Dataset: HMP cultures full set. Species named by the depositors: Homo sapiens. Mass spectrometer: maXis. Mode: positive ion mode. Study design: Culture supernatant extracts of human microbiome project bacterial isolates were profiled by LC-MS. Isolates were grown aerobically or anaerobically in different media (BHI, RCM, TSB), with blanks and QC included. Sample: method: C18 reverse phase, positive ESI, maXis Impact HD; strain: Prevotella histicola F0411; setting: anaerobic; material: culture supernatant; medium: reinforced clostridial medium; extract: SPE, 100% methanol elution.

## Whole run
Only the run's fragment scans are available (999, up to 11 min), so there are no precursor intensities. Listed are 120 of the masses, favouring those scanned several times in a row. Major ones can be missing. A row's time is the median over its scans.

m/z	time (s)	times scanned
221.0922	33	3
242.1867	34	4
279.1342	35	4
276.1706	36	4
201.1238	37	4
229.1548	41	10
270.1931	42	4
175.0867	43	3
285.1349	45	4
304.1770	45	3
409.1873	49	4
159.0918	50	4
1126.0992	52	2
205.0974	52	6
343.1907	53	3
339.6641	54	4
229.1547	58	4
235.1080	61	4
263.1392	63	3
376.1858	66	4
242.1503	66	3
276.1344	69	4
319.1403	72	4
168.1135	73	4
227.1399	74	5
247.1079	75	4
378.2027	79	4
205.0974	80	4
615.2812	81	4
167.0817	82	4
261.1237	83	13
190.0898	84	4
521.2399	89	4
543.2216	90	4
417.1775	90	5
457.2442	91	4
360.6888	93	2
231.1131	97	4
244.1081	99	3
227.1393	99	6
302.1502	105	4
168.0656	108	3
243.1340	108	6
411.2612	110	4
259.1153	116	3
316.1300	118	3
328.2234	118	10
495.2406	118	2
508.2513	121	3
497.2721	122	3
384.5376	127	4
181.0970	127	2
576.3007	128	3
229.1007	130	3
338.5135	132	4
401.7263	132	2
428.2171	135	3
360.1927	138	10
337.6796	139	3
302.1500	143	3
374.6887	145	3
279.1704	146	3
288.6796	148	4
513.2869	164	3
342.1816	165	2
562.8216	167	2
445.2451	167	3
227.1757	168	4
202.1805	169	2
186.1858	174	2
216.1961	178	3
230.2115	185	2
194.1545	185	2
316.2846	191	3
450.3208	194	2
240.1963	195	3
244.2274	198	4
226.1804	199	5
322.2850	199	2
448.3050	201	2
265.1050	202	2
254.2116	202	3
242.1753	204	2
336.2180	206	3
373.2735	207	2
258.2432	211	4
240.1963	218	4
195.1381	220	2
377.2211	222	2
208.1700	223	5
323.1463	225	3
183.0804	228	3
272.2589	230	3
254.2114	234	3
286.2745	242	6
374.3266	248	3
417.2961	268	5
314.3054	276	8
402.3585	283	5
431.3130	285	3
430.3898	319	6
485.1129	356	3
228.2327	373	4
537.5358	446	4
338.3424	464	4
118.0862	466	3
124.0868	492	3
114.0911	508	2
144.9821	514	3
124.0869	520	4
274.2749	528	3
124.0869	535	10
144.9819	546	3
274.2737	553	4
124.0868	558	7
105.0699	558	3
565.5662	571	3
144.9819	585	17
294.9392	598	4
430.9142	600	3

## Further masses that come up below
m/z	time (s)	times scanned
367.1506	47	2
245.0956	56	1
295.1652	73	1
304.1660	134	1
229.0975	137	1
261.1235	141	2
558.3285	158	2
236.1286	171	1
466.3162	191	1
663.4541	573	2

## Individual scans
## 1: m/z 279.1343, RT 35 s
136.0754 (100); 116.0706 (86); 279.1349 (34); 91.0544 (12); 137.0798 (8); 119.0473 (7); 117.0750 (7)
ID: Neutral formula C14H18N2O4 ([M+H]+); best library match tyrosyl-proline, SMILES NC(Cc1ccc(O)cc1)C(=O)N1CCCC1C(=O)O.
Assigned peaks: 91.0544: C7H7+ benzyl/tropylium; 116.0706: C5H10NO2+ (*N1CCCC1C(=O)O); 136.0754: C8H10NO+ tyrosine immonium; 279.1349: C14H19N2O4+ (precursor)

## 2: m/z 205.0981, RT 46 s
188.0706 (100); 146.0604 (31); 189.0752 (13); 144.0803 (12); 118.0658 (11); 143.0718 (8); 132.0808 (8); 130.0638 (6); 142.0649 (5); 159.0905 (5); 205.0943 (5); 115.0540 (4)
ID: Putatively Tryptophan (C11H12N2O2, [M+H]+): C(=O)(O)C(N)Cc1c[nH]c2ccccc12 Ambiguous: O=C(O)CNCc1c[nH]c2ccccc12 fits too.
Assigned peaks: 115.0540: C9H7+ (loss of C2H6N2O2); 118.0658: C8H8N+ (loss of C3H5NO2); 130.0638: C9H8N+ (loss of C2H5NO2); 132.0808: C9H10N+ (loss of C2H3NO2); 142.0649: C10H8N+ (loss of CH5NO2); 144.0803: C10H10N+ (loss of CH3NO2); 146.0604: C9H8NO+ (loss of C2H5NO); 159.0905: C10H11N2+ (loss of CH2O2); 188.0706: C11H10NO2+ (loss of NH3); 205.0943: C11H13N2O2+ (precursor)

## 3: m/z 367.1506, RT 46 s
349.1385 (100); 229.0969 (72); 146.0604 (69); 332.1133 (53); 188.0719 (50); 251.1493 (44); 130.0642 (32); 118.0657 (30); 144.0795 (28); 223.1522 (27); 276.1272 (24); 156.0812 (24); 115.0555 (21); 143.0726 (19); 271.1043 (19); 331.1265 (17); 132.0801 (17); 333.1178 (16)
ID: [M+H]+ of C17H22N2O7; probably 1-beta-D-Glucopyranosyl-L-tryptophan, NC(Cc1cn(C2OC(CO)C(O)C(O)C2O)c2ccccc12)C(=O)O or a near isomer.
Assigned peaks: 118.0657: C8H8N+; 130.0642: C9H8N+; 132.0801: C9H10N+; 143.0726: C10H9N+•; 144.0795: C10H10N+; 146.0604: C9H8NO+; 156.0812: C11H10N+; 229.0969: C13H13N2O2+; 271.1043: C12H17NO6+•; 331.1265: C17H19N2O5+ (loss of 2 H2O); 332.1133: C17H18NO6+ (loss of H2O + NH3); 349.1385: C17H21N2O6+ (loss of H2O)
Ranked candidates for C17H22N2O7 [M+H]+: 1-beta-D-Glucopyranosyl-L-tryptophan, NC(Cc1cn(C2OC(CO)C(O)C(O)C2O)c2ccccc12)C(=O)O 0.19; Tryptophan 2-C-mannoside, NC(Cc1c(C2OC(CO)C(O)C(O)C2O)[nH]c2ccccc12)C(=O)O 0.11; not listed 0.70

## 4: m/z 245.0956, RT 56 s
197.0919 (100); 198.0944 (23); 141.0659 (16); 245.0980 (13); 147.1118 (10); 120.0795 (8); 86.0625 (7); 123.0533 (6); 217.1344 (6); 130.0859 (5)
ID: [M+H]+ of C10H16N2O3S; a weak lead is CSCCC1NC(=O)C2CC(O)CN2C1=O or something close to it.
Assigned peaks: 120.0795: C8H10N+; 130.0859: C6H12NO2+; 141.0659: C6H9N2O2+; 147.1118: C6H15N2O2+ (loss of C4H2OS); 197.0919: C9H13N2O3+ (loss of CH4S)

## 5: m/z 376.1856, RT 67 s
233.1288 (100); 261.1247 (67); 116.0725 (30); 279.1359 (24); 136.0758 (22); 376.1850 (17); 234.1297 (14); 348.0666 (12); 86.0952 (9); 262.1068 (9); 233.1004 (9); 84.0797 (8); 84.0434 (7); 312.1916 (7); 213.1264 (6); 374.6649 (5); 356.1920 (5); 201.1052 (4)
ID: [M+H]+ of C19H25N3O5; a weak lead is Pro-Tyr-Pro, O=C(NC(Cc1ccc(O)cc1)C(=O)N1CCCC1C(=O)O)C1CCCN1 or something close to it.
Assigned peaks: 84.0434: C4H6NO+; 84.0797: C5H10N+; 86.0952: C5H12N+; 136.0758: C8H10NO+; 213.1264: C15H17O+; 233.1288: C13H17N2O2+; 261.1247: C17H15N3+•; 262.1068: C14H16NO4+; 279.1359: C17H17N3O+•; 376.1850: C19H26N3O5+ (precursor)

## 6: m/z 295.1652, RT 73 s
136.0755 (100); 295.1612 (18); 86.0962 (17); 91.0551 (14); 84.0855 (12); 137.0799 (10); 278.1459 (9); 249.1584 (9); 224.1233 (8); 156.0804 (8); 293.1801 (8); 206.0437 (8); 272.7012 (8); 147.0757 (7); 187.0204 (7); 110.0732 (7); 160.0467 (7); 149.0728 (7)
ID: [M+H]+ of C15H22N2O4; a weak lead is H-Tyr-Leu-OH, CC(C)CC(NC(=O)C(N)Cc1ccc(O)cc1)C(=O)O or something close to it.
Assigned peaks: 86.0962: C5H12N+; 91.0551: C7H7+; 136.0755: C8H10NO+; 147.0757: C5H11N2O3+; 156.0804: C11H10N+; 249.1584: C14H21N2O2+ (loss of CH2O2); 295.1612: C15H23N2O4+ (precursor)

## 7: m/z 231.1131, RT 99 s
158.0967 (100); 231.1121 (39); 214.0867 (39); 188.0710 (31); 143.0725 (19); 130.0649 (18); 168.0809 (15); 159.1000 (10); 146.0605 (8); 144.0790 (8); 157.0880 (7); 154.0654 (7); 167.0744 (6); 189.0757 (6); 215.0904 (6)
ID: [M+H]+, C13H14N2O2, CC1NC(C(=O)O)Cc2c1[nH]c1ccccc21, Tetrahydroharman-3-carboxylic acid [level 2].
Assigned peaks: 130.0649: C9H8N+ indolylmethyl (quinolinium); 143.0725: C10H9N+•; 146.0605: C9H8NO+ (loss of C4H7NO); 154.0654: C11H8N+ (loss of C2H7NO2); 158.0967: C11H12N+ (loss of C2H3NO2); 168.0809: C12H10N+ (loss of CH5NO2); 188.0710: C11H10NO2+ (loss of C2H5N); 214.0867: C13H12NO2+ (loss of NH3); 231.1121: C13H15N2O2+ (precursor)

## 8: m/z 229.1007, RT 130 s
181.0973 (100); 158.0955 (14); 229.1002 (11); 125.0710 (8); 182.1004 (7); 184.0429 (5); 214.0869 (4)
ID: [M+H]+ of C10H16N2O2S; a weak lead is cyclo(methionylpropyl), CSCCC1NC(=O)C2CCCN2C1=O or something close to it. Class: Carboxylic acids and derivatives.
Assigned peaks: 125.0710: C6H9N2O+; 181.0973: C9H13N2O2+ (loss of CH4S); 184.0429: C8H10NO2S+ (loss of C2H7N); 229.1002: C10H17N2O2S+ (precursor)

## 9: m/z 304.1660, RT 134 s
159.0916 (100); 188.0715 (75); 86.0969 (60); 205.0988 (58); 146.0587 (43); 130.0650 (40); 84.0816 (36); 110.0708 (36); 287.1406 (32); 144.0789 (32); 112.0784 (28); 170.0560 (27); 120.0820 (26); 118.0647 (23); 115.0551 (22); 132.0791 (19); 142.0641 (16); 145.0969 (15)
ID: [M+H]+ of C16H21N3O3; probably Val-trp, CC(C)C(N)C(=O)NC(Cc1c[nH]c2ccccc12)C(=O)O or a near isomer.
Assigned peaks: 84.0816: C5H10N+; 86.0969: C5H12N+; 110.0708: C5H8N3+; 115.0551: C9H7+; 118.0647: C8H8N+; 130.0650: C9H8N+; 132.0791: C9H10N+; 142.0641: C10H8N+; 145.0969: C6H13N2O2+; 146.0587: C9H8NO+; 159.0916: C10H11N2+; 170.0560: C6H8N3O3+; 188.0715: C11H10NO2+
Ranked candidates for C16H21N3O3 [M+H]+: Val-trp, CC(C)C(N)C(=O)NC(Cc1c[nH]c2ccccc12)C(=O)O 0.32; 2-(2-aminopentanoylamino)-3-(1H-indol-3-yl)propanoic acid, CCCC(N)C(=O)NC(Cc1c[nH]c2ccccc12)C(=O)O 0.07; tryptophylvaline, CC(C)C(NC(=O)C(N)Cc1c[nH]c2ccccc12)C(=O)O 0.05; NCCCCC(=O)NC(Cc1c[nH]c2ccccc12)C(=O)O (in silico) 0.04; not listed 0.52

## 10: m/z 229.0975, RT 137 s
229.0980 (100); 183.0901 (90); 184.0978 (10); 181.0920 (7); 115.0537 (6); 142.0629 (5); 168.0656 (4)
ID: Tentatively CC1=NC(C(=O)O)Cc2c1[nH]c1ccccc21 (C13H12N2O2, [M+H]+). This scan alone may not settle the call.
Assigned peaks: 115.0537: C9H7+; 183.0901: C12H11N2+ (loss of CH2O2); 184.0978: C12H12N2+•; 229.0980: C13H13N2O2+ (precursor)
Ranked candidates for C13H12N2O2 [M+H]+: CC1=NC(C(=O)O)Cc2c1[nH]c1ccccc21 0.56; not listed 0.44

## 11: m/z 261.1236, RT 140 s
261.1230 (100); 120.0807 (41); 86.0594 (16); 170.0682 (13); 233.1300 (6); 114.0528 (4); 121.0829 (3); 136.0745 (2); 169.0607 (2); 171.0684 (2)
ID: Tentative: cyclo(Phe-4-Hyp) (C14H16N2O3, [M+H]+), OC1CC2C(=O)NC(Cc3ccccc3)C(=O)N2C1, or a close isomer.
Assigned peaks: 120.0807: C8H10N+; 170.0682: C7H10N2O3+•; 261.1230: C14H17N2O3+ (precursor)

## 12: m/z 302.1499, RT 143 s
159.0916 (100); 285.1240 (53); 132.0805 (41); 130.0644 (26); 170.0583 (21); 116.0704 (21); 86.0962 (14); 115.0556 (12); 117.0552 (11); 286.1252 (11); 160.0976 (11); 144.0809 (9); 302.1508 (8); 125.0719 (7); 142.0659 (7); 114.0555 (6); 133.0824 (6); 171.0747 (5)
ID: Formula C16H19N3O3, ion [M+H]+. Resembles trp-pro (NC(Cc1c[nH]c2ccccc12)C(=O)N1CCCC1C(=O)O) but not peak for peak; possibly an isomer.
Assigned peaks: 132.0805: C9H10N+; 144.0809: C10H10N+; 159.0916: C10H11N2+; 170.0583: C11H8NO+; 285.1240: C16H17N2O3+ (loss of NH3); 302.1508: C16H20N3O3+ (precursor)

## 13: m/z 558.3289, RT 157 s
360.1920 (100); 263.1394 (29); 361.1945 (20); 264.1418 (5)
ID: [M+H]+ of C29H43N5O6; probably CC(C)C(N)C(=O)NC(C(=O)N1CCCC1C(=O)N1CCCC1C(=O)NC(Cc1ccccc1)C(=O)O)C(C)C or a near isomer.
Assigned peaks: 263.1394: C14H19N2O3+; 360.1920: C19H26N3O4+

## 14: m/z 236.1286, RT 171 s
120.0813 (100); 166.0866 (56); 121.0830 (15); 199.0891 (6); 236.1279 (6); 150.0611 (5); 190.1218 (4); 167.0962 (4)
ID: Phe-C4:0, CCCC(=O)NC(Cc1ccccc1)C(=O)O or a close isomer (C13H17NO3, [M+H]+). This scan alone may not settle the call.
Assigned peaks: 120.0813: C8H10N+; 166.0866: C9H12NO2+ (loss of C4H6O); 190.1218: C12H16NO+ (loss of CH2O2); 236.1279: C13H18NO3+ (precursor)
Ranked candidates for C13H17NO3 [M+H]+: Phe-C4:0, CCCC(=O)NC(Cc1ccccc1)C(=O)O 0.20; 2-(2-methylpropanoylamino)-3-phenylpropanoic acid, CC(C)C(=O)NC(Cc1ccccc1)C(=O)O 0.07; not listed 0.73

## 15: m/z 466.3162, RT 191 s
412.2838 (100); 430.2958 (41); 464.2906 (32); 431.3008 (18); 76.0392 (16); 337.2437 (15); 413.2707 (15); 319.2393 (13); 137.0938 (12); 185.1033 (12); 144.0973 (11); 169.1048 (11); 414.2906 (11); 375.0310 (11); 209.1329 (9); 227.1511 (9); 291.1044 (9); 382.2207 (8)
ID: [M+H]+ of C26H43NO6; a weak lead is glycocholic acid, CC(CCC(=O)NCC(=O)O)C1CCC2C3C(O)CC4CC(O)CCC4(C)C3CC(O)C12C or something close to it. Class: Steroids and steroid derivatives.
Assigned peaks: 76.0392: C2H6NO2+; 209.1329: C16H17+; 319.2393: C24H31+; 382.2207: C20H32NO6+ (loss of C6H12); 412.2838: C26H38NO3+ (loss of 3 H2O); 413.2707: C26H37O4+ (loss of 2 H2O + NH3); 430.2958: C26H40NO4+ (loss of 2 H2O)

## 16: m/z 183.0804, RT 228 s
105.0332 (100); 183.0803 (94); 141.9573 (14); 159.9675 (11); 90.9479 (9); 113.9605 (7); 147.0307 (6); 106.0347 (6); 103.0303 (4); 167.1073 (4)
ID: [M+H]+ of C13H10O, probably Benzophenone, O=C(c1ccccc1)c1ccccc1. This scan alone may not settle the call.
Assigned peaks: 105.0332: C7H5O+ benzoyl; 183.0803: C13H11O+ (precursor)
Ranked candidates for C13H10O [M+H]+: Benzophenone, O=C(c1ccccc1)c1ccccc1 0.87; not listed 0.13

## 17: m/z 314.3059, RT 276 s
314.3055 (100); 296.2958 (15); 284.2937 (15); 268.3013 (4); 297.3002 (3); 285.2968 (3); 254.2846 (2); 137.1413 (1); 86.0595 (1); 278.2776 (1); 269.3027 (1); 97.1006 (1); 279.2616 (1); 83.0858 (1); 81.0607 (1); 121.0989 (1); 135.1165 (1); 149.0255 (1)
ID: [M+H]+ of C19H39NO2. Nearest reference: SPB 19:1;O2; the fit is partial.
Assigned peaks: 254.2846: C17H36N+ (loss of C2H4O2); 284.2937: C18H38NO+ (loss of CH2O); 296.2958: C19H38NO+ (loss of H2O); 314.3055: C19H40NO2+ (precursor)

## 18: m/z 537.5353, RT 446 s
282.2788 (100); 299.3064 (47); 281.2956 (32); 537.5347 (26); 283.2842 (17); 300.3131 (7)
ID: [M+H]+ of C34H68N2O2; a weak lead is N-[2-(hexadecanoylamino)ethyl]hexadecanamide, CCCCCCCCCCCCCCCC(=O)NCCNC(=O)CCCCCCCCCCCCCCC or something close to it. Class: Fatty Acyls.
Assigned peaks: 281.2956: C18H37N2+; 282.2788: C18H36NO+; 299.3064: C18H39N2O+; 537.5347: C34H69N2O2+ (precursor)

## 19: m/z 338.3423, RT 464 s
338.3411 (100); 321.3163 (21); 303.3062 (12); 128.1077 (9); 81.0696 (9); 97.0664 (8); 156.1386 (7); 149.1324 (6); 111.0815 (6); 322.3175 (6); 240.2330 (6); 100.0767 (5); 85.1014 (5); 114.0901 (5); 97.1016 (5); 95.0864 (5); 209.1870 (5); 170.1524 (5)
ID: A weak lead: FA 22:1 amide, C22H43NO, [M+H]+.
Assigned peaks: 81.0696: C6H9+; 85.1014: C6H13+; 95.0864: C7H11+; 97.1016: C7H13+; 114.0901: C6H12NO+; 128.1077: C7H14NO+; 149.1324: C11H17+; 156.1386: C9H18NO+; 170.1524: C10H20NO+; 240.2330: C15H30NO+ (loss of C7H14); 321.3163: C22H41O+ (loss of NH3); 338.3411: C22H44NO+ (precursor)

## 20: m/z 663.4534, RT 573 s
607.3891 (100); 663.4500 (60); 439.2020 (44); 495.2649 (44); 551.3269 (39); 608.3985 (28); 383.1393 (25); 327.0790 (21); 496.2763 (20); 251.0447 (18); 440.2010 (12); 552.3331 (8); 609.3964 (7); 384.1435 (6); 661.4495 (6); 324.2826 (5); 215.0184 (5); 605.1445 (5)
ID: Level 3: C42H63O4P | [M+H]+ | Tris(2,4-di-tert-butylphenyl)phosphate or isomer | CC(C)(C)c1ccc(OP(=O)(Oc2ccc(C(C)(C)C)cc2C(C)(C)C)Oc2ccc(C(C)(C)C)cc2C(C)(C)C)c(C(C)(C)C)c1.
Assigned peaks: 383.1393: C22H24O4P+; 439.2020: C26H32O4P+; 495.2649: C30H40O4P+; 551.3269: C34H48O4P+; 607.3891: C38H56O4P+ (loss of C4H8); 608.3985: C38H57O4P+•; 663.4500: C42H64O4P+ (precursor)

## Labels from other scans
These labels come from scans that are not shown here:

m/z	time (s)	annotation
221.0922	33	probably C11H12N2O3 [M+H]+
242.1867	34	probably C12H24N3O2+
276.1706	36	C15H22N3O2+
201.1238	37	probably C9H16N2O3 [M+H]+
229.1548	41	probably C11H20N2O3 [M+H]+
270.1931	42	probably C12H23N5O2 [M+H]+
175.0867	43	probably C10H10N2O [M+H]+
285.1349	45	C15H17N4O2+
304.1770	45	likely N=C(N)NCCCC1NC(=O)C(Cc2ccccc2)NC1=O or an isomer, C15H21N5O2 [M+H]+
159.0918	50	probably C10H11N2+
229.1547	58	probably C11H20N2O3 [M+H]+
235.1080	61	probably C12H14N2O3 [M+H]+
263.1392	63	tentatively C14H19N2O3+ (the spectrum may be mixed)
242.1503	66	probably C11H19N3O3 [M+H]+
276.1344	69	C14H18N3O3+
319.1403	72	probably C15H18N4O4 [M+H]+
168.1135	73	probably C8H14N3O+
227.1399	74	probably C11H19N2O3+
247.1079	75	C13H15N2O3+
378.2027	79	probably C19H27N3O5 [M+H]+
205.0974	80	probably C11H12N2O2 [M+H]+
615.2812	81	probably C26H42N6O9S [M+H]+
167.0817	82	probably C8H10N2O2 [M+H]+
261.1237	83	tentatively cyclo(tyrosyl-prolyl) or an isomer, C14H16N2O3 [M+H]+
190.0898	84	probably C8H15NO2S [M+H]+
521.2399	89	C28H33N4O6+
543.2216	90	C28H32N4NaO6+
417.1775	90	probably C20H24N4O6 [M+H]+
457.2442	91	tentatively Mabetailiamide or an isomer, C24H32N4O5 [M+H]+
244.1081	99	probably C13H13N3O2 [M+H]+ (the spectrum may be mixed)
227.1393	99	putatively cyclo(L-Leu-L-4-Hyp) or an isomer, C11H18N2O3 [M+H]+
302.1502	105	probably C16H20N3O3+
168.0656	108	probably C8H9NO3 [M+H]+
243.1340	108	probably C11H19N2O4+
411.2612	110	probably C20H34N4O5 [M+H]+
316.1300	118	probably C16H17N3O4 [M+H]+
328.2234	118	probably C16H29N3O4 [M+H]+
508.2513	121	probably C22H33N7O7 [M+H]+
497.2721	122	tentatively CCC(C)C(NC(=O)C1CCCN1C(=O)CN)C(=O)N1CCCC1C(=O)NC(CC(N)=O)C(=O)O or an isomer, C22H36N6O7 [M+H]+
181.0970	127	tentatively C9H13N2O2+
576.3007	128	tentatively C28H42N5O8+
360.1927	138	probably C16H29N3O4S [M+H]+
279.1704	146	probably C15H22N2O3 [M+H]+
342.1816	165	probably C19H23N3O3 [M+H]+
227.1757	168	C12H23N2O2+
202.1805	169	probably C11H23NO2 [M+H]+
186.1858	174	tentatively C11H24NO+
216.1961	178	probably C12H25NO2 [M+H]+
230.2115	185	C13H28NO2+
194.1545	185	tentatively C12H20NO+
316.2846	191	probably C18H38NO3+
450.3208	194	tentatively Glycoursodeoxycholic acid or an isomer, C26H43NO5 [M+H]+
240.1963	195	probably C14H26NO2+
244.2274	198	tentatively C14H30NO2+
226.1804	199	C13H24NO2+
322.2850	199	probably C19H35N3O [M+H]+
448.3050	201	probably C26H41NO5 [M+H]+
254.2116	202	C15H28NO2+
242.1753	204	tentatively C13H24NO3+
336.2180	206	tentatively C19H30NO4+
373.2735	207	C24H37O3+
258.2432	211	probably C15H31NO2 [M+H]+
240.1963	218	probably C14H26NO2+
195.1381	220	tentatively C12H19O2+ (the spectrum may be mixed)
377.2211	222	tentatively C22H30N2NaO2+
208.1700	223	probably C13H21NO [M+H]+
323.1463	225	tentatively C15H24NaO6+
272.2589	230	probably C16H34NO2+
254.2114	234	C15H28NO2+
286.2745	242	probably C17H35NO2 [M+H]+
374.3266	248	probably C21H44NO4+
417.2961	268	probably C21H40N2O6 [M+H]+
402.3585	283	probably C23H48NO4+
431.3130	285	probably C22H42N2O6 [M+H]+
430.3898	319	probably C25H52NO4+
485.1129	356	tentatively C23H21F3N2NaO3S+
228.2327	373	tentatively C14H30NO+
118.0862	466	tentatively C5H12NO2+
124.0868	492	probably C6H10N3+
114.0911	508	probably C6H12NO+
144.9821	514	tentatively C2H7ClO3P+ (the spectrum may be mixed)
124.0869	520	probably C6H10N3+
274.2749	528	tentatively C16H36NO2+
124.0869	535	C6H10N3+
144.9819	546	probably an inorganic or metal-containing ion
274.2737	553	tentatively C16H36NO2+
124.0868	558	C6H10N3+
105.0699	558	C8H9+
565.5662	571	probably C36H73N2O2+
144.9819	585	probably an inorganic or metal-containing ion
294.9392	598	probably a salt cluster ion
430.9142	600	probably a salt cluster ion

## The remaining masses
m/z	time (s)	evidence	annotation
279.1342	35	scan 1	putatively tyrosyl-proline, C14H18N2O4 [M+H]+
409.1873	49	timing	probably [2M+H]+ of the molecule that gives 205.0974 (putatively Tryptophan or an isomer)
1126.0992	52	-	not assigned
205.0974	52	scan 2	putatively Tryptophan or an isomer, C11H12N2O2 [M+H]+
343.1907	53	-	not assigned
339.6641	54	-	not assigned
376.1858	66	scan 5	tentatively Pro-Tyr-Pro or an isomer, C19H25N3O5 [M+H]+
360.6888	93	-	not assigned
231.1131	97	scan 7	putatively Tetrahydroharman-3-carboxylic acid, C13H14N2O2 [M+H]+
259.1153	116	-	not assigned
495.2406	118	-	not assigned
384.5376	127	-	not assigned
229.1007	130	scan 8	tentatively cyclo(methionylpropyl) or an isomer, C10H16N2O2S [M+H]+
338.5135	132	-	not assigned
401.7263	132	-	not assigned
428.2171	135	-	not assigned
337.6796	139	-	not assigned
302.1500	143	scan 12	tentatively trp-pro or an isomer, C16H19N3O3 [M+H]+
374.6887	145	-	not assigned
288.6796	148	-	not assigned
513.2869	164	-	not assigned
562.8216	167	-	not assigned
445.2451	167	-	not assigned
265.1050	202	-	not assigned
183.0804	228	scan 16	likely Benzophenone, C13H10O [M+H]+, usually a lab contaminant
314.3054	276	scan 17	tentatively SPB 19:1;O2 or an isomer, C19H39NO2 [M+H]+
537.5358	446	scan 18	tentatively N-[2-(hexadecanoylamino)ethyl]hexadecanamide or an isomer, C34H68N2O2 [M+H]+, usually a lab contaminant
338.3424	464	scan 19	tentatively FA 22:1 amide, C22H43NO [M+H]+, usually a lab contaminant
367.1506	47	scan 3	likely 1-beta-D-Glucopyranosyl-L-tryptophan or an isomer, C17H22N2O7 [M+H]+
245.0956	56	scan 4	tentatively CSCCC1NC(=O)C2CC(O)CN2C1=O or an isomer, C10H16N2O3S [M+H]+
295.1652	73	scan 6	tentatively H-Tyr-Leu-OH or an isomer, C15H22N2O4 [M+H]+
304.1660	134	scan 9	likely Val-trp or an isomer, C16H21N3O3 [M+H]+
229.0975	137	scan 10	tentatively CC1=NC(C(=O)O)Cc2c1[nH]c1ccccc21, C13H12N2O2 [M+H]+
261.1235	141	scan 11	tentatively cyclo(Phe-4-Hyp) or an isomer, C14H16N2O3 [M+H]+
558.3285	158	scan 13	likely CC(C)C(N)C(=O)NC(C(=O)N1CCCC1C(=O)N1CCCC1C(=O)NC(Cc1ccccc1)C(=O)O)C(C)C or an isomer, C29H43N5O6 [M+H]+
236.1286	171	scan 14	likely Phe-C4:0 or an isomer, C13H17NO3 [M+H]+
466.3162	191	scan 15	tentatively glycocholic acid or an isomer, C26H43NO6 [M+H]+
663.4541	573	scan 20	tentatively Tris(2,4-di-tert-butylphenyl)phosphate or an isomer, C42H63O4P [M+H]+, usually a lab contaminant

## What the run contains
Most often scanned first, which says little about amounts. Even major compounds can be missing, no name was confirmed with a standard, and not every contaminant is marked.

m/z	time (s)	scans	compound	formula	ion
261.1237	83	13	tentatively cyclo(tyrosyl-prolyl) or an isomer	C14H16N2O3	[M+H]+
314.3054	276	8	tentatively SPB 19:1;O2 or an isomer	C19H39NO2	[M+H]+
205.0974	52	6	putatively Tryptophan or an isomer	C11H12N2O2	[M+H]+
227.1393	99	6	putatively cyclo(L-Leu-L-4-Hyp) or an isomer	C11H18N2O3	[M+H]+
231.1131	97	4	putatively Tetrahydroharman-3-carboxylic acid	C13H14N2O2	[M+H]+
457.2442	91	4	tentatively Mabetailiamide or an isomer	C24H32N4O5	[M+H]+
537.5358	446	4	tentatively N-[2-(hexadecanoylamino)ethyl]hexadecanamide or an isomer, usually a lab contaminant	C34H68N2O2	[M+H]+
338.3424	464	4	tentatively FA 22:1 amide, usually a lab contaminant	C22H43NO	[M+H]+
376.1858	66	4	tentatively Pro-Tyr-Pro or an isomer	C19H25N3O5	[M+H]+
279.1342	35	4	putatively tyrosyl-proline	C14H18N2O4	[M+H]+
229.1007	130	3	tentatively cyclo(methionylpropyl) or an isomer	C10H16N2O2S	[M+H]+
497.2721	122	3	tentatively CCC(C)C(NC(=O)C1CCCN1C(=O)CN)C(=O)N1CCCC1C(=O)NC(CC(N)=O)C(=O)O or an isomer	C22H36N6O7	[M+H]+
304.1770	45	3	likely N=C(N)NCCCC1NC(=O)C(Cc2ccccc2)NC1=O or an isomer	C15H21N5O2	[M+H]+
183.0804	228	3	likely Benzophenone, usually a lab contaminant	C13H10O	[M+H]+
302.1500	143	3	tentatively trp-pro or an isomer	C16H19N3O3	[M+H]+
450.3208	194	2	tentatively Glycoursodeoxycholic acid or an isomer	C26H43NO5	[M+H]+
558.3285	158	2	likely CC(C)C(N)C(=O)NC(C(=O)N1CCCC1C(=O)N1CCCC1C(=O)NC(Cc1ccccc1)C(=O)O)C(C)C or an isomer	C29H43N5O6	[M+H]+
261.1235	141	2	tentatively cyclo(Phe-4-Hyp) or an isomer	C14H16N2O3	[M+H]+
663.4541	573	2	tentatively Tris(2,4-di-tert-butylphenyl)phosphate or an isomer, usually a lab contaminant	C42H63O4P	[M+H]+
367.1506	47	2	likely 1-beta-D-Glucopyranosyl-L-tryptophan or an isomer	C17H22N2O7	[M+H]+
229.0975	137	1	tentatively CC1=NC(C(=O)O)Cc2c1[nH]c1ccccc21	C13H12N2O2	[M+H]+
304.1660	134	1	likely Val-trp or an isomer	C16H21N3O3	[M+H]+
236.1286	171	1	likely Phe-C4:0 or an isomer	C13H17NO3	[M+H]+
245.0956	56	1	tentatively CSCCC1NC(=O)C2CC(O)CN2C1=O or an isomer	C10H16N2O3S	[M+H]+
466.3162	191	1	tentatively glycocholic acid or an isomer	C26H43NO6	[M+H]+
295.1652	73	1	tentatively H-Tyr-Leu-OH or an isomer	C15H22N2O4	[M+H]+